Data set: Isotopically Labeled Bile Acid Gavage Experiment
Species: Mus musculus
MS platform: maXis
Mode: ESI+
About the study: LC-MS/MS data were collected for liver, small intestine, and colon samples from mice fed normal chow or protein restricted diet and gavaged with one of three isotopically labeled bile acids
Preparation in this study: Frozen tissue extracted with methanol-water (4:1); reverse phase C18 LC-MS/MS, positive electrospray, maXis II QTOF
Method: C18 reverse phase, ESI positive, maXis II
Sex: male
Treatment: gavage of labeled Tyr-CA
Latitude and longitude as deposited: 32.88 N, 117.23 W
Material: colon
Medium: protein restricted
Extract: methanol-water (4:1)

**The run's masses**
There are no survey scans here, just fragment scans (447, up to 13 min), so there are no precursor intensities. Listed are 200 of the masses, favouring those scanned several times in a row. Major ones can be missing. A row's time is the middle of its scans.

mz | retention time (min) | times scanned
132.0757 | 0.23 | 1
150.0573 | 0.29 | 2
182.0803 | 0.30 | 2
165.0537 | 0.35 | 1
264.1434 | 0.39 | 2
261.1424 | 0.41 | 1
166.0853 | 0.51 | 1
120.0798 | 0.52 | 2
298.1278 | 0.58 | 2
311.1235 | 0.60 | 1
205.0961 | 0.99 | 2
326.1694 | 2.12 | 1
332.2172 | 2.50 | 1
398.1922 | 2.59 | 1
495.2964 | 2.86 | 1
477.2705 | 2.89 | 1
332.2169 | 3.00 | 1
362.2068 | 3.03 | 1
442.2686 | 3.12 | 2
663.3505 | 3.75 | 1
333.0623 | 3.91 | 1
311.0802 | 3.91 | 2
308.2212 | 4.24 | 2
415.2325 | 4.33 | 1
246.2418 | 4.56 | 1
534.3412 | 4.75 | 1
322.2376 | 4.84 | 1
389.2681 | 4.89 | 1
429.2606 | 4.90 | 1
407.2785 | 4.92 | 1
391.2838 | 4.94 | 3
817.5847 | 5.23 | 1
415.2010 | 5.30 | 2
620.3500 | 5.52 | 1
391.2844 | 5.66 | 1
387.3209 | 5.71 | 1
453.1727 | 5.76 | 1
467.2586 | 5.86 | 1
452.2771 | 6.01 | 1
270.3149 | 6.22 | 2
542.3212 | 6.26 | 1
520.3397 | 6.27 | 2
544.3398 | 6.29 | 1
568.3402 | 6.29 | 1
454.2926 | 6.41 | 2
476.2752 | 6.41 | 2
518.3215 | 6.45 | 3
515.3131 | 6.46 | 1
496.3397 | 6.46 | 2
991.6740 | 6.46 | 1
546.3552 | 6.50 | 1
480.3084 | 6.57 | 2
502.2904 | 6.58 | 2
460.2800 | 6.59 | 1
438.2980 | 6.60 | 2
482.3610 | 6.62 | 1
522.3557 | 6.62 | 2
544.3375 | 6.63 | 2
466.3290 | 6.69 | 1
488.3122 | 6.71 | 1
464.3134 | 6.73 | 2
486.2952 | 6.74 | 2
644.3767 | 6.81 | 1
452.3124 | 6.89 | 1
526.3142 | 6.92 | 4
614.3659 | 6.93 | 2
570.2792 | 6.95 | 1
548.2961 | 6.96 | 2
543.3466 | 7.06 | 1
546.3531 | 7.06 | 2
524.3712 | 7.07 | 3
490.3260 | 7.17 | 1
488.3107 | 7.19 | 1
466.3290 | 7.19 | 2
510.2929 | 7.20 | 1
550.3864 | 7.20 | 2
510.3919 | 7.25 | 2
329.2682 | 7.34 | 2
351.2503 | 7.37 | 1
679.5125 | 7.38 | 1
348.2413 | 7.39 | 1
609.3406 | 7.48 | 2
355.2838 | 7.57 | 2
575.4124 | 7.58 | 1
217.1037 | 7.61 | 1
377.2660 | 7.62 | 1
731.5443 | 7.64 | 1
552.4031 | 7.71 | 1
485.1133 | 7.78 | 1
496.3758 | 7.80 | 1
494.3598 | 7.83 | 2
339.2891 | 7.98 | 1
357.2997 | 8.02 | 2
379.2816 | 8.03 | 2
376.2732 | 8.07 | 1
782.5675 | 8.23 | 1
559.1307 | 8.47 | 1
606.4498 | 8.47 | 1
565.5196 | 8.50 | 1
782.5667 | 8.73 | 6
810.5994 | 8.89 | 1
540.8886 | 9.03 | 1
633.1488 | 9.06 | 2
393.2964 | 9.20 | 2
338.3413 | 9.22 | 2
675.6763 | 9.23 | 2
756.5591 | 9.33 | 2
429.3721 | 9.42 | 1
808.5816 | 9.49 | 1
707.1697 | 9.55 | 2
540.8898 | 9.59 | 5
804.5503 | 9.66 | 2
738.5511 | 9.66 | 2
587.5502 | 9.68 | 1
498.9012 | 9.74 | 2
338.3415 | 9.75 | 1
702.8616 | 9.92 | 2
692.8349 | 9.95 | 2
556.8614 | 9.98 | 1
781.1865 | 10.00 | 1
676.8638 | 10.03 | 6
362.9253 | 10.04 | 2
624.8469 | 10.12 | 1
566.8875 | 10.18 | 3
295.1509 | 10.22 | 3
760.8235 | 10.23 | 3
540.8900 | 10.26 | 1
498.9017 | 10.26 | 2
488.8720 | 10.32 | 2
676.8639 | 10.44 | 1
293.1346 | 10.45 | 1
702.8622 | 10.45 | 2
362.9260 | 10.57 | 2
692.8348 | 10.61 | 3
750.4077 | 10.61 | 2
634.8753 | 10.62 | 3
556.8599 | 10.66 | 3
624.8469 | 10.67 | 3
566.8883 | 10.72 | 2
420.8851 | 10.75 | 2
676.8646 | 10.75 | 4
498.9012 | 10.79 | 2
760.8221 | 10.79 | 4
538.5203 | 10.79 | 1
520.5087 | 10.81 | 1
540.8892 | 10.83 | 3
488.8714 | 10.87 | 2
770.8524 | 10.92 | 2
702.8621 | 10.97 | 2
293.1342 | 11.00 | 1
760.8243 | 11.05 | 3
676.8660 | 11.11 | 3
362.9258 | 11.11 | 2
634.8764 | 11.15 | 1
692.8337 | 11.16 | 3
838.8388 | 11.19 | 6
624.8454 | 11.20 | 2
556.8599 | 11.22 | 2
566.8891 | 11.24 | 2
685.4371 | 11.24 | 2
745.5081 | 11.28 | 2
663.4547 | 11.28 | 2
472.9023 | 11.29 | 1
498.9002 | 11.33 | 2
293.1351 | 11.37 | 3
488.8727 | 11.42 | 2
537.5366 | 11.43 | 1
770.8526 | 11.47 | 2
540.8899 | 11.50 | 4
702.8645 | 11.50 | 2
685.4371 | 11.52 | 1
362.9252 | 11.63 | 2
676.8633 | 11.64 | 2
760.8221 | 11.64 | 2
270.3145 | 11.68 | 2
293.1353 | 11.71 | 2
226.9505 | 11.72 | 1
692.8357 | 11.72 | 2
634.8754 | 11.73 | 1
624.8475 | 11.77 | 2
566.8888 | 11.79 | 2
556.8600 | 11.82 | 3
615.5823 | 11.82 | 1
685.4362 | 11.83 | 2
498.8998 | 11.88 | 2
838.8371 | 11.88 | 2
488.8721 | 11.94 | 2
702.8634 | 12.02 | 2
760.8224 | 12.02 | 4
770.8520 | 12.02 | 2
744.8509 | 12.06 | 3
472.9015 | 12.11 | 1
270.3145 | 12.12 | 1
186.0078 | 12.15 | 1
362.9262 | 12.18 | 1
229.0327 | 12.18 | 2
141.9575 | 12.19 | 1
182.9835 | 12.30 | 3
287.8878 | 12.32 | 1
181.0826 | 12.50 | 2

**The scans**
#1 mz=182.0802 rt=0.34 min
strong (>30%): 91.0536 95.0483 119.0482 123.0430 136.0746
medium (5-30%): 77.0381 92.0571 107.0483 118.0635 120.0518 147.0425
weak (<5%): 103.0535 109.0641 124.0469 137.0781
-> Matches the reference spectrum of Tyrosine. Formula C9H11NO3, ion [M+H]+, structure NC(Cc1ccc(O)cc1)C(=O)O.
Assigned peaks: 77.0381 C6H5+ phenyl; 91.0536 C7H7+ benzyl/tropylium; 95.0483 C6H7O+ (*c1ccc(O)cc1); 103.0535 C8H7+ loss of CH5NO3; 107.0483 C7H7O+ hydroxybenzyl; 109.0641 C7H9O+ (*Cc1ccc(O)cc1); 118.0635 C8H8N+ loss of CH2O2 + H2O; 119.0482 C8H7O+ loss of CH5NO2; 123.0430 C7H7O2+ loss of C2H5NO; 136.0746 C8H10NO+ tyrosine immonium; 147.0425 C9H7O2+ loss of H2O + NH3

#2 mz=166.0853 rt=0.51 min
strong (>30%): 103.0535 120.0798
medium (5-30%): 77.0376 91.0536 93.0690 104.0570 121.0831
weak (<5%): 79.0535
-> Level 2: Phenylalanine | C9H11NO2 | [M+H]+ | NC(Cc1ccccc1)C(=O)O. Class: Carboxylic acids and derivatives.
Assigned peaks: 79.0535 C6H7+ (*c1ccccc1); 91.0536 C7H7+ benzyl/tropylium; 93.0690 C7H9+ (*Cc1ccccc1); 103.0535 C8H7+ loss of CH5NO2; 120.0798 C8H10N+ phenylalanine immonium

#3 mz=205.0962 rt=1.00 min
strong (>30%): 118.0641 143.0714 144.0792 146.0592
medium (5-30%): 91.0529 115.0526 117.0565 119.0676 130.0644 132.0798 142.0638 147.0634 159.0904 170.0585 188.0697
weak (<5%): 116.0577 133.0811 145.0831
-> C11H12N2O2, seen as [M+H]+. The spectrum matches Tryptophan, NC(Cc1c[nH]c2ccccc12)C(=O)O (MSI level 2). Compound class: Organoheterocyclic compounds > Indoles and derivatives.
Assigned peaks: 91.0529 C7H7+ loss of C4H6N2O2; 115.0526 C9H7+ loss of C2H6N2O2; 117.0565 C8H7N+•; 118.0641 C8H8N+ (*c1c[nH]c2ccccc12); 130.0644 C9H8N+ indolylmethyl (quinolinium); 132.0798 C9H10N+ (*Cc1c[nH]c2ccccc12); 142.0638 C10H8N+ loss of CH5NO2; 143.0714 C10H9N+•; 144.0792 C10H10N+ loss of CH3NO2; 146.0592 C9H8NO+ loss of C2H5NO; 159.0904 C10H11N2+ tryptophan immonium; 170.0585 C11H8NO+ loss of H2O + NH3; 188.0697 C11H10NO2+ loss of NH3

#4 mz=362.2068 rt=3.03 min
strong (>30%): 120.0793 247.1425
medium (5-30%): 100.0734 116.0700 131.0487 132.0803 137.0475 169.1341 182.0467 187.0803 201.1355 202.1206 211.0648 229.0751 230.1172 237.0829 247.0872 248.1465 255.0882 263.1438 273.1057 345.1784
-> Tentatively Val-Phe-Pro, CC(C)C(N)C(=O)NC(Cc1ccccc1)C(=O)N1CCCC1C(=O)O or a related isomer (C19H27N3O4, [M+H]+). Class: Carboxylic acids and derivatives.
Assigned peaks: 116.0700 C5H10NO2+; 120.0793 C8H10N+; 131.0487 C9H7O+; 132.0803 C9H10N+; 202.1206 C13H16NO+ loss of C6H12N2O3; 230.1172 C14H16NO2+ loss of C5H12N2O2; 247.1425 C14H19N2O2+ loss of C5H9NO2; 345.1784 C19H25N2O4+ loss of NH3
Structure candidates for C19H27N3O4 [M+H]+, most likely first: Val-Phe-Pro, CC(C)C(N)C(=O)NC(Cc1ccccc1)C(=O)N1CCCC1C(=O)O (0.07); Phe-Val-Pro, CC(C)C(NC(=O)C(N)Cc1ccccc1)C(=O)N1CCCC1C(=O)O (0.05); none of these (0.88)

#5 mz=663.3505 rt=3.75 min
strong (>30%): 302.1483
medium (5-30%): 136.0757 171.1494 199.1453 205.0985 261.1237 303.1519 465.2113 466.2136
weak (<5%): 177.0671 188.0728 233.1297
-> [M+H]+ of C35H46N6O7; probably Tynorphin, CC(C)C(N)C(=O)NC(C(=O)NC(Cc1ccc(O)cc1)C(=O)N1CCCC1C(=O)NC(Cc1c[nH]c2ccccc12)C(=O)O)C(C)C or a near isomer.
Assigned peaks: 136.0757 C8H10NO+; 233.1297 C18H17+; 302.1483 C16H20N3O3+; 465.2113 C25H29N4O5+ loss of C10H18N2O2

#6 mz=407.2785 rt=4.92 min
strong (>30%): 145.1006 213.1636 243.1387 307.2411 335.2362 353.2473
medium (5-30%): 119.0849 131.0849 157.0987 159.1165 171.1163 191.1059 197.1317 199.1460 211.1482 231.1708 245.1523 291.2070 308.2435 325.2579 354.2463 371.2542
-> Likely 3-alpha-7-beta-12-keto, CC(CCC(=O)O)C1CCC2C3C(O)CC4CC(O)CCC4(C)C3CC(=O)C12C (C24H38O5, [M+H]+). Class: Steroids and steroid derivatives.
Assigned peaks: 119.0849 C9H11+; 131.0849 C10H11+; 145.1006 C11H13+; 159.1165 C12H15+; 171.1163 C13H15+; 191.1059 C12H15O2+; 197.1317 C15H17+; 199.1460 C15H19+; 245.1523 C16H21O2+ loss of C8H18O3; 307.2411 C23H31+; 335.2362 C24H31O+; 371.2542 C24H35O3+ loss of 2 H2O
Structure candidates for C24H38O5 [M+H]+, most likely first: 3-alpha-7-beta-12-keto, CC(CCC(=O)O)C1CCC2C3C(O)CC4CC(O)CCC4(C)C3CC(=O)C12C (0.78); CC(CCC(=O)O)C1CC(=O)C2C3CCC4CC(O)CCC4(C)C3CC(O)C12C (0.03); none of these (0.19)

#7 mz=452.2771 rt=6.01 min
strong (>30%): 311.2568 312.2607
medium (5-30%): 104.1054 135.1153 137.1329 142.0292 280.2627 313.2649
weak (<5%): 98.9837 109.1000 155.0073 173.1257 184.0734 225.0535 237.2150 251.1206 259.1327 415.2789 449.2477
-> LPE 16:1, C21H42NO7P, [M+H]+; lysophosphatidylethanolamine by its class-specific fragments.
Assigned peaks: 135.1153 C10H15+; 280.2627 C18H34NO+ loss of C3H9O6P; 311.2568 C19H35O3+ loss of C2H8NO4P

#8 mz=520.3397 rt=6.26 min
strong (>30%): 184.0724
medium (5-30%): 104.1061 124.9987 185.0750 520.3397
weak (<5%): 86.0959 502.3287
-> [M+H]+ of LPC 18:2, C26H50NO7P (rule-based lipid annotation).
Assigned peaks: 86.0959 C5H12N+; 104.1061 C5H14NO+; 124.9987 C2H6O4P+; 184.0724 C5H15NO4P+; 520.3397 precursor

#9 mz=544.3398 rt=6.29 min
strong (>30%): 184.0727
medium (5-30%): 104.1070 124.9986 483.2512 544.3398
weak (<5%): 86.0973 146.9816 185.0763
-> Probably LPC 20:4, C28H50NO7P, as [M+H]+.
Assigned peaks: 104.1070 C5H14NO+; 124.9986 C2H6O4P+; 184.0727 C5H15NO4P+; 544.3398 precursor

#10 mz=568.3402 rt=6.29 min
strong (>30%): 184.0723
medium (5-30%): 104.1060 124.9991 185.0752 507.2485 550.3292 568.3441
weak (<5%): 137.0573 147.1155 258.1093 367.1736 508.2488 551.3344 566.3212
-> Probably LPC 22:6, C30H50NO7P, as [M+H]+.
Assigned peaks: 104.1060 C5H14NO+; 124.9991 C2H6O4P+; 147.1155 C11H15+; 184.0723 C5H15NO4P+

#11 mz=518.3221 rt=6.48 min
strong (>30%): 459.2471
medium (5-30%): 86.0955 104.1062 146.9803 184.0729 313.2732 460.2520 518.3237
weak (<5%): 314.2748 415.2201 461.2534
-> [M+Na]+ of C24H50NO7P. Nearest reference: LPC 16:0; the fit is partial.
Assigned peaks: 86.0955 C5H12N+; 104.1062 C5H14NO+; 146.9803 C2H5NaO4P+; 313.2732 C19H37O3+; 415.2201 C19H37NaO6P+ loss of C5H13NO; 459.2471 C21H41NaO7P+ loss of C3H9N

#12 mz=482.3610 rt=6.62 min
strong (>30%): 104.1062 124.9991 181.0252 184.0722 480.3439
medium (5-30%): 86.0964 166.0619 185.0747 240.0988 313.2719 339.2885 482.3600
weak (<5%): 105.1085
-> Tentative: LPC O-16:0 (C24H52NO6P, [M+H]+). Compound class: ether lysophosphatidylcholine.
Assigned peaks: 86.0964 C5H12N+; 104.1062 C5H14NO+; 124.9991 C2H6O4P+; 166.0619 C5H13NO3P+; 184.0722 C5H15NO4P+; 482.3600 precursor

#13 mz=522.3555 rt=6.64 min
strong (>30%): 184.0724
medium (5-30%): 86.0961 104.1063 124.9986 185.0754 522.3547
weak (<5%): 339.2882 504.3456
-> Fragments are those of a lysophosphatidylcholine. Mass fits LPC 18:1, C26H52NO7P, as [M+H]+.
Assigned peaks: 86.0961 C5H12N+; 104.1063 C5H14NO+; 124.9986 C2H6O4P+; 184.0724 C5H15NO4P+; 522.3547 precursor

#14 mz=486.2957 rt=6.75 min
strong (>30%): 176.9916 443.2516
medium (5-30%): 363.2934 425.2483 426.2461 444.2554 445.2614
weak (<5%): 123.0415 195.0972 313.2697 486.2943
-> Probably LPE O-18:2, C23H46NO6P, as [M+Na]+.
Assigned peaks: 176.9916 C3H7NaO5P+; 443.2516 C21H41NaO6P+ loss of C2H5N; 486.2943 precursor

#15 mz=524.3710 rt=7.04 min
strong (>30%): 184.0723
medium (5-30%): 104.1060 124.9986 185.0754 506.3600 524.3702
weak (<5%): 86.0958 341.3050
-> Lipid: LPC 18:0 (C26H54NO7P, [M+H]+).
Assigned peaks: 86.0958 C5H12N+; 104.1060 C5H14NO+; 124.9986 C2H6O4P+; 184.0723 C5H15NO4P+; 524.3702 precursor

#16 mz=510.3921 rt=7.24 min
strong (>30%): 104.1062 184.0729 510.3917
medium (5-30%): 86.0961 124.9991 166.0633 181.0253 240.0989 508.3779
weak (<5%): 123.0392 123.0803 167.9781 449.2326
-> C26H56NO6P, seen as [M+H]+: LPC O-18:0.
Assigned peaks: 86.0961 C5H12N+; 104.1062 C5H14NO+; 124.9991 C2H6O4P+; 184.0729 C5H15NO4P+; 510.3917 precursor

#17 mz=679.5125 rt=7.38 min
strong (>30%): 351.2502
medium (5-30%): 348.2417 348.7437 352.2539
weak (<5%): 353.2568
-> Lipid MG 16:1 (C19H36O4, [2M+Na]+); chains and positions are not fixed. This ion alone may not settle the call.
Assigned peaks: 351.2502 C21H35O4+

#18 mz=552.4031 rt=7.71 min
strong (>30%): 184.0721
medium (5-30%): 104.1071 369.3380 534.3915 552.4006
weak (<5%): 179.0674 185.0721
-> Lipid: LPC 20:0 (C28H58NO7P, [M+H]+).
Assigned peaks: 104.1071 C5H14NO+; 184.0721 C5H15NO4P+; 552.4006 precursor

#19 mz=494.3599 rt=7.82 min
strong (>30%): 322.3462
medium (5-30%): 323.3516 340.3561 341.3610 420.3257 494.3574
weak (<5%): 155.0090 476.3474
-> LPE O-20:1, C25H52NO6P, [M+H]+ (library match). Class: ether lysophosphatidylethanolamine.
Assigned peaks: 155.0090 C3H8O5P+; 322.3462 C22H44N+ loss of C3H9O6P; 340.3561 C22H46NO+ loss of C3H7O5P; 476.3474 C25H51NO5P+ loss of H2O; 494.3574 precursor

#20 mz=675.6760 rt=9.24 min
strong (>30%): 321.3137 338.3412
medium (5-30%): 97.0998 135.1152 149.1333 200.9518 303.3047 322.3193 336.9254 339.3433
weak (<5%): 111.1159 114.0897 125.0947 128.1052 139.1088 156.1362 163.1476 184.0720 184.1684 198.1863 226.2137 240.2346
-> A weak lead: FA 22:1 amide, C22H43NO, [2M+H]+. This ion alone may not settle the call.
Assigned peaks: 97.0998 C7H13+; 114.0897 C6H12NO+; 128.1052 C7H14NO+; 135.1152 C10H15+; 163.1476 C12H19+; 321.3137 C22H41O+; 338.3412 C22H44NO+

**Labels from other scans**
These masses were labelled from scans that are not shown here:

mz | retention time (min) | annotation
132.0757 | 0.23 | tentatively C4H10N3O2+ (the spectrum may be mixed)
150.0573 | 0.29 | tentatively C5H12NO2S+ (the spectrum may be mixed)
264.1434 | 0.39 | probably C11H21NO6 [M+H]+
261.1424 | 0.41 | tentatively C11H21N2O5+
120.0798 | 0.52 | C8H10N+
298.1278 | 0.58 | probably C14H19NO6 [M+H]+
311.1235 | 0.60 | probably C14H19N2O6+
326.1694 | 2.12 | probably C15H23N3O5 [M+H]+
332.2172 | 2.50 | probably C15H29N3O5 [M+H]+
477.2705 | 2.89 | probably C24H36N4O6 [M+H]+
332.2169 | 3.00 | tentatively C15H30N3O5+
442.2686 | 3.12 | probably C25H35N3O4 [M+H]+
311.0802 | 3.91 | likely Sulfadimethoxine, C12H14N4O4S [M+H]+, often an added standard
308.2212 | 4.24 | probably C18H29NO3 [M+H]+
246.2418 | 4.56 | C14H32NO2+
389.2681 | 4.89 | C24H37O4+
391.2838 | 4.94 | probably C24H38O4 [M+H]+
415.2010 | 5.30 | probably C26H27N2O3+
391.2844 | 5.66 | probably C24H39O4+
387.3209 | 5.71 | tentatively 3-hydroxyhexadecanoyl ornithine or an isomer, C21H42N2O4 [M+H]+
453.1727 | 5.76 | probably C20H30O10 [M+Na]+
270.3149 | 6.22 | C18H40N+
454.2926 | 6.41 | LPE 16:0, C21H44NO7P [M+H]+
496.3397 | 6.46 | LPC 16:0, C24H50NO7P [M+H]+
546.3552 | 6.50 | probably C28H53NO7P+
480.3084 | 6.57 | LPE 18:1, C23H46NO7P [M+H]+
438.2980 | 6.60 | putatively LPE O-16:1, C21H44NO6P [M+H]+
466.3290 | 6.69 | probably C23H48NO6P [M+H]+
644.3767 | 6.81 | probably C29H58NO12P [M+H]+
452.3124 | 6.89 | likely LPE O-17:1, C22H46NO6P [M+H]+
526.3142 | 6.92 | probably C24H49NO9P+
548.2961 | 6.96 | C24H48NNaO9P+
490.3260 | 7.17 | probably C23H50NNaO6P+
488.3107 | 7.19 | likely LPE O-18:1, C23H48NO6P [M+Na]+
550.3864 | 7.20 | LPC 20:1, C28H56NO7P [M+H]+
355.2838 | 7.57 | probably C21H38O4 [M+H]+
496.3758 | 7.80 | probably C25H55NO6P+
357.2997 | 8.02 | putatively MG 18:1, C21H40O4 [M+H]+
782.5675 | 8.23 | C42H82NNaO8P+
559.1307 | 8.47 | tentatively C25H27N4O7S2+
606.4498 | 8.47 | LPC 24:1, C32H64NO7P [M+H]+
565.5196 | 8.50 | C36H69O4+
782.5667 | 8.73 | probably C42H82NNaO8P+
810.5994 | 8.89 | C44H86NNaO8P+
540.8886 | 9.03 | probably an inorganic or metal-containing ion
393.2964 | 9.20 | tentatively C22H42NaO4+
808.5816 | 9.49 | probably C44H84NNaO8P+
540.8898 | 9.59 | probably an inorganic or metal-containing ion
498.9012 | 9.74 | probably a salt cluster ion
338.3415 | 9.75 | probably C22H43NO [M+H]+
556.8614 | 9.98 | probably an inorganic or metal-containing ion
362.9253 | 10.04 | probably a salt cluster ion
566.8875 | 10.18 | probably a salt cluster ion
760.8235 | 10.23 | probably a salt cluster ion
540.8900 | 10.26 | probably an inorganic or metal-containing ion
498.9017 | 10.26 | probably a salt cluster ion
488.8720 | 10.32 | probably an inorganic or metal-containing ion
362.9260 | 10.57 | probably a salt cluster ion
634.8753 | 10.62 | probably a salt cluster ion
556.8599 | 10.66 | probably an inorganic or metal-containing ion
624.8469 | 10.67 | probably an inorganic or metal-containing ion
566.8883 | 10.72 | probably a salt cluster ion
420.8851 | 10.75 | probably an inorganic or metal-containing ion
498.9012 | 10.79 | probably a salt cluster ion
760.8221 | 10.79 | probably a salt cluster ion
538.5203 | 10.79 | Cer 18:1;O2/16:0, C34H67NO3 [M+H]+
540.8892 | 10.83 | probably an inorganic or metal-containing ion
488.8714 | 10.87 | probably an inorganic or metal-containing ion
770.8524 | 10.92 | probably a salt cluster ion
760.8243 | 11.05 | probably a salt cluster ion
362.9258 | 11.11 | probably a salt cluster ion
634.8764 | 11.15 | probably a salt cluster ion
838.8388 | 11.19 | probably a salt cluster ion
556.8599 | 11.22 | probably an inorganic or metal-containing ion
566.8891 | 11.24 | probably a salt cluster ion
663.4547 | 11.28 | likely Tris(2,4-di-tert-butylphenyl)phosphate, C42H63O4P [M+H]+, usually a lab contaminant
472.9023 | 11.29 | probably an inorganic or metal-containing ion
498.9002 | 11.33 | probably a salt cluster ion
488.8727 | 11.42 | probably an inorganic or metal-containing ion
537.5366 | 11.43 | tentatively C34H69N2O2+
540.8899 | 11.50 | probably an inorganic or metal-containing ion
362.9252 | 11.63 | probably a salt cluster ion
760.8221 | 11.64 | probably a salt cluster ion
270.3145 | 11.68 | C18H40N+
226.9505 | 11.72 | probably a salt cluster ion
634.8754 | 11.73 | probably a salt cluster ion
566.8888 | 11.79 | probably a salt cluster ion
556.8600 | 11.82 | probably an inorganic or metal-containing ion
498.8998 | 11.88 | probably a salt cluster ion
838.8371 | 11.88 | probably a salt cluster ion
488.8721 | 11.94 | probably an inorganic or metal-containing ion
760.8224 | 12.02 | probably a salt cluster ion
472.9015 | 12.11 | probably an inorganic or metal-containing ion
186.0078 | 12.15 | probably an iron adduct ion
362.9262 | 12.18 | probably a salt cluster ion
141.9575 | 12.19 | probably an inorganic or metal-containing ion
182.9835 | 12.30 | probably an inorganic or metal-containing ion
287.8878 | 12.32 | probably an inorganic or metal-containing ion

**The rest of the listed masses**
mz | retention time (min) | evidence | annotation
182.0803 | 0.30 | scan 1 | putatively Tyrosine, C9H11NO3 [M+H]+
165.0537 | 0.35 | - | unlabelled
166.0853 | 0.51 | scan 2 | putatively Phenylalanine, C9H11NO2 [M+H]+
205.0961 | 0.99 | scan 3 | putatively Tryptophan, C11H12N2O2 [M+H]+
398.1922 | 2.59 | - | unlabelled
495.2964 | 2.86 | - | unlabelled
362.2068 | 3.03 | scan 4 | tentatively Val-Phe-Pro or an isomer, C19H27N3O4 [M+H]+
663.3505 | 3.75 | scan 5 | likely Tynorphin or an isomer, C35H46N6O7 [M+H]+
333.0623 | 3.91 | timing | probably [M+Na]+ of the molecule that gives 311.0802 (likely Sulfadimethoxine), often an added standard
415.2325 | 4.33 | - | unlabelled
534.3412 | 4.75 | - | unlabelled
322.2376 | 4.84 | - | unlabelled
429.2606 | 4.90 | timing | probably [M+Na]+ of the molecule that gives 407.2785 (likely 3-alpha-7-beta-12-keto)
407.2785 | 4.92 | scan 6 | likely 3-alpha-7-beta-12-keto, C24H38O5 [M+H]+
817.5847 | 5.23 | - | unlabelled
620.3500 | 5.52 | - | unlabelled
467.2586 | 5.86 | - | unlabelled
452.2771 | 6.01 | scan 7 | LPE 16:1, C21H42NO7P [M+H]+
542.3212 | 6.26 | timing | probably [M+Na]+ of the molecule that gives 520.3397 (LPC 18:2)
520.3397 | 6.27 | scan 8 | LPC 18:2, C26H50NO7P [M+H]+
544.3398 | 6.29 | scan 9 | likely LPC 20:4, C28H50NO7P [M+H]+
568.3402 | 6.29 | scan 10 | likely LPC 22:6, C30H50NO7P [M+H]+
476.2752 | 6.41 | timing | probably [M+Na]+ of the molecule that gives 454.2926 (LPE 16:0)
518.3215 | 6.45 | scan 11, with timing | probably [M+Na]+ of the molecule that gives 496.3397 (LPC 16:0)
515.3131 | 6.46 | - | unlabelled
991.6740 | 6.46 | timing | probably [2M+H]+ of the molecule that gives 496.3397 (LPC 16:0)
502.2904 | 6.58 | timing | probably [M+Na]+ of the molecule that gives 480.3084 (LPE 18:1)
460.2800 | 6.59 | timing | probably [M+Na]+ of the molecule that gives 438.2980 (putatively LPE O-16:1)
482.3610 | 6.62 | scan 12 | tentatively LPC O-16:0 or an isomer, C24H52NO6P [M+H]+
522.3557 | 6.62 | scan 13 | LPC 18:1, C26H52NO7P [M+H]+
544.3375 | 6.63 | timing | probably [M+Na]+ of the molecule that gives 522.3557 (LPC 18:1)
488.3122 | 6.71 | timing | probably [M+Na]+ of the molecule that gives 466.3290 (C23H48NO6P)
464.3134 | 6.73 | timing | probably [M+H]+ of the molecule that gives 486.2952 (likely LPE O-18:2)
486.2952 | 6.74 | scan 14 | likely LPE O-18:2, C23H46NO6P [M+Na]+
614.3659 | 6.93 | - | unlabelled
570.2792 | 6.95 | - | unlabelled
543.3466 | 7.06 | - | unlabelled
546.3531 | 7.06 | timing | probably [M+Na]+ of the molecule that gives 524.3712 (LPC 18:0)
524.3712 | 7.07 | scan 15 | LPC 18:0, C26H54NO7P [M+H]+
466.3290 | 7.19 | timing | probably [M+H]+ of the molecule that gives 488.3107 (likely LPE O-18:1)
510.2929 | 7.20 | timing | probably [M+2Na-H]+ of the molecule that gives 488.3107 (likely LPE O-18:1)
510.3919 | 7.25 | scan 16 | putatively LPC O-18:0, C26H56NO6P [M+H]+
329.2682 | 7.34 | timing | probably [M+H]+ of the molecule that gives 679.5125 (likely MG 16:1)
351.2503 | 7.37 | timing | probably [M+Na]+ of the molecule that gives 679.5125 (likely MG 16:1)
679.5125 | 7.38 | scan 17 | likely MG 16:1, C19H36O4 [2M+Na]+
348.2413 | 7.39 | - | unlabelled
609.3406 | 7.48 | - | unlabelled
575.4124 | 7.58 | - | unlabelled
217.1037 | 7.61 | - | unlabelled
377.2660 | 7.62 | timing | probably [M+Na]+ of the molecule that gives 355.2838 (C21H38O4)
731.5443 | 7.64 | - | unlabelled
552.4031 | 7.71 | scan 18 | LPC 20:0, C28H58NO7P [M+H]+
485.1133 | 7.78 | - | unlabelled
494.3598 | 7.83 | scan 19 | putatively LPE O-20:1, C25H52NO6P [M+H]+
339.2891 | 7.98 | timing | probably [M+H-H2O]+ of the molecule that gives 357.2997 (putatively MG 18:1)
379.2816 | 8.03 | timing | probably [M+Na]+ of the molecule that gives 357.2997 (putatively MG 18:1)
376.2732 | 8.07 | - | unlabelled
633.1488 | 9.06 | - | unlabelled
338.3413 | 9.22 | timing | probably [M+H]+ of the molecule that gives 675.6763 (tentatively FA 22:1 amide), usually a lab contaminant
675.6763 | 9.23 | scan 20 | tentatively FA 22:1 amide, C22H43NO [2M+H]+, usually a lab contaminant
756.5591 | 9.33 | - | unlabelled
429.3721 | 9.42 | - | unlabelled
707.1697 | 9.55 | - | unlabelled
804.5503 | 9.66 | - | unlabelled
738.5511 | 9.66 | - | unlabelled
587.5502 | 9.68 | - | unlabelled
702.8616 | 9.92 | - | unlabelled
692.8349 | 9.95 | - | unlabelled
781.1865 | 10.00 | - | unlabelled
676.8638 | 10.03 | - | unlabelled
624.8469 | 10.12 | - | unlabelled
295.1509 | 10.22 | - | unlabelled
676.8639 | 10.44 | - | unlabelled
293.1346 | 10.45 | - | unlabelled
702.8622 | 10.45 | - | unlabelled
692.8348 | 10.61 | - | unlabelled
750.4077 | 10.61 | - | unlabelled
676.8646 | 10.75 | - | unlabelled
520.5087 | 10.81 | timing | probably [M+H-H2O]+ of the molecule that gives 538.5203 (Cer 18:1;O2/16:0)
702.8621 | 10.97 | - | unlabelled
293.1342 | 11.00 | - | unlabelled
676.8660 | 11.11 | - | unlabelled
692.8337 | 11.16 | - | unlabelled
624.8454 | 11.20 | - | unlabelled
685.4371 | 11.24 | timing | probably [M+Na]+ of the molecule that gives 663.4547 (likely Tris(2,4-di-tert-butylphenyl)phosphate), usually a lab contaminant
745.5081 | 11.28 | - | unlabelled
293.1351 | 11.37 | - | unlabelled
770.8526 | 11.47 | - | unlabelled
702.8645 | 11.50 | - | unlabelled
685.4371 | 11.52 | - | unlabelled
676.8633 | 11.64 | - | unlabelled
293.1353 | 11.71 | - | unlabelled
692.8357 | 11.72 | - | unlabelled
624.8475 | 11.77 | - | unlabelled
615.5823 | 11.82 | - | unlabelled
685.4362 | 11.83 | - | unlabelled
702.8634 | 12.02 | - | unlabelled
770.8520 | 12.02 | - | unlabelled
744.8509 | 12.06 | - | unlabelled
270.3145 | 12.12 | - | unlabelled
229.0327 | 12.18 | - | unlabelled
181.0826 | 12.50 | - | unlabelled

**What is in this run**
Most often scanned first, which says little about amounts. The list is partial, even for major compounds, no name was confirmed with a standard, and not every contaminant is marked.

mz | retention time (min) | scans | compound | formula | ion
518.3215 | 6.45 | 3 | LPC 16:0 | C24H50NO7P | probably [M+Na]+
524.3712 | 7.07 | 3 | LPC 18:0 | C26H54NO7P | [M+H]+
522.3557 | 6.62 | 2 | LPC 18:1 | C26H52NO7P | [M+H]+
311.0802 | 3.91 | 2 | likely Sulfadimethoxine, often an added standard | C12H14N4O4S | [M+H]+
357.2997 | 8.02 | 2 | putatively MG 18:1 | C21H40O4 | [M+H]+
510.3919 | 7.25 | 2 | putatively LPC O-18:0 | C26H56NO6P | [M+H]+
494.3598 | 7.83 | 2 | putatively LPE O-20:1 | C25H52NO6P | [M+H]+
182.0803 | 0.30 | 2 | putatively Tyrosine | C9H11NO3 | [M+H]+
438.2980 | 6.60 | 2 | putatively LPE O-16:1 | C21H44NO6P | [M+H]+
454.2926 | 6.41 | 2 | LPE 16:0 | C21H44NO7P | [M+H]+
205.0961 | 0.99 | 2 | putatively Tryptophan | C11H12N2O2 | [M+H]+
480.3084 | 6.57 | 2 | LPE 18:1 | C23H46NO7P | [M+H]+
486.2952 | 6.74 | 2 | likely LPE O-18:2 | C23H46NO6P | [M+Na]+
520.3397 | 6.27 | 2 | LPC 18:2 | C26H50NO7P | [M+H]+
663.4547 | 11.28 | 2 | likely Tris(2,4-di-tert-butylphenyl)phosphate, usually a lab contaminant | C42H63O4P | [M+H]+
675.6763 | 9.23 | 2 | tentatively FA 22:1 amide, usually a lab contaminant | C22H43NO | [2M+H]+
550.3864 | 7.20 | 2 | LPC 20:1 | C28H56NO7P | [M+H]+
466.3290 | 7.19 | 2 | likely LPE O-18:1 | C23H48NO6P | probably [M+H]+
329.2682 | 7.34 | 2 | likely MG 16:1 | C19H36O4 | probably [M+H]+
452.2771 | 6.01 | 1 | LPE 16:1 | C21H42NO7P | [M+H]+
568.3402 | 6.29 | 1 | likely LPC 22:6 | C30H50NO7P | [M+H]+
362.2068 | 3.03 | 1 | tentatively Val-Phe-Pro or an isomer | C19H27N3O4 | [M+H]+
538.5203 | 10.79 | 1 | Cer 18:1;O2/16:0 | C34H67NO3 | [M+H]+
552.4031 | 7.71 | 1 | LPC 20:0 | C28H58NO7P | [M+H]+
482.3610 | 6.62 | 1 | tentatively LPC O-16:0 or an isomer | C24H52NO6P | [M+H]+
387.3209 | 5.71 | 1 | tentatively 3-hydroxyhexadecanoyl ornithine or an isomer | C21H42N2O4 | [M+H]+
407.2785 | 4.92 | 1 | likely 3-alpha-7-beta-12-keto | C24H38O5 | [M+H]+
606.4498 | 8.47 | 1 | LPC 24:1 | C32H64NO7P | [M+H]+
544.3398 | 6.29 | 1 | likely LPC 20:4 | C28H50NO7P | [M+H]+
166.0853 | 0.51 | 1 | putatively Phenylalanine | C9H11NO2 | [M+H]+
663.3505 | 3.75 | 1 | likely Tynorphin or an isomer | C35H46N6O7 | [M+H]+
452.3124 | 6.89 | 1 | likely LPE O-17:1 | C22H46NO6P | [M+H]+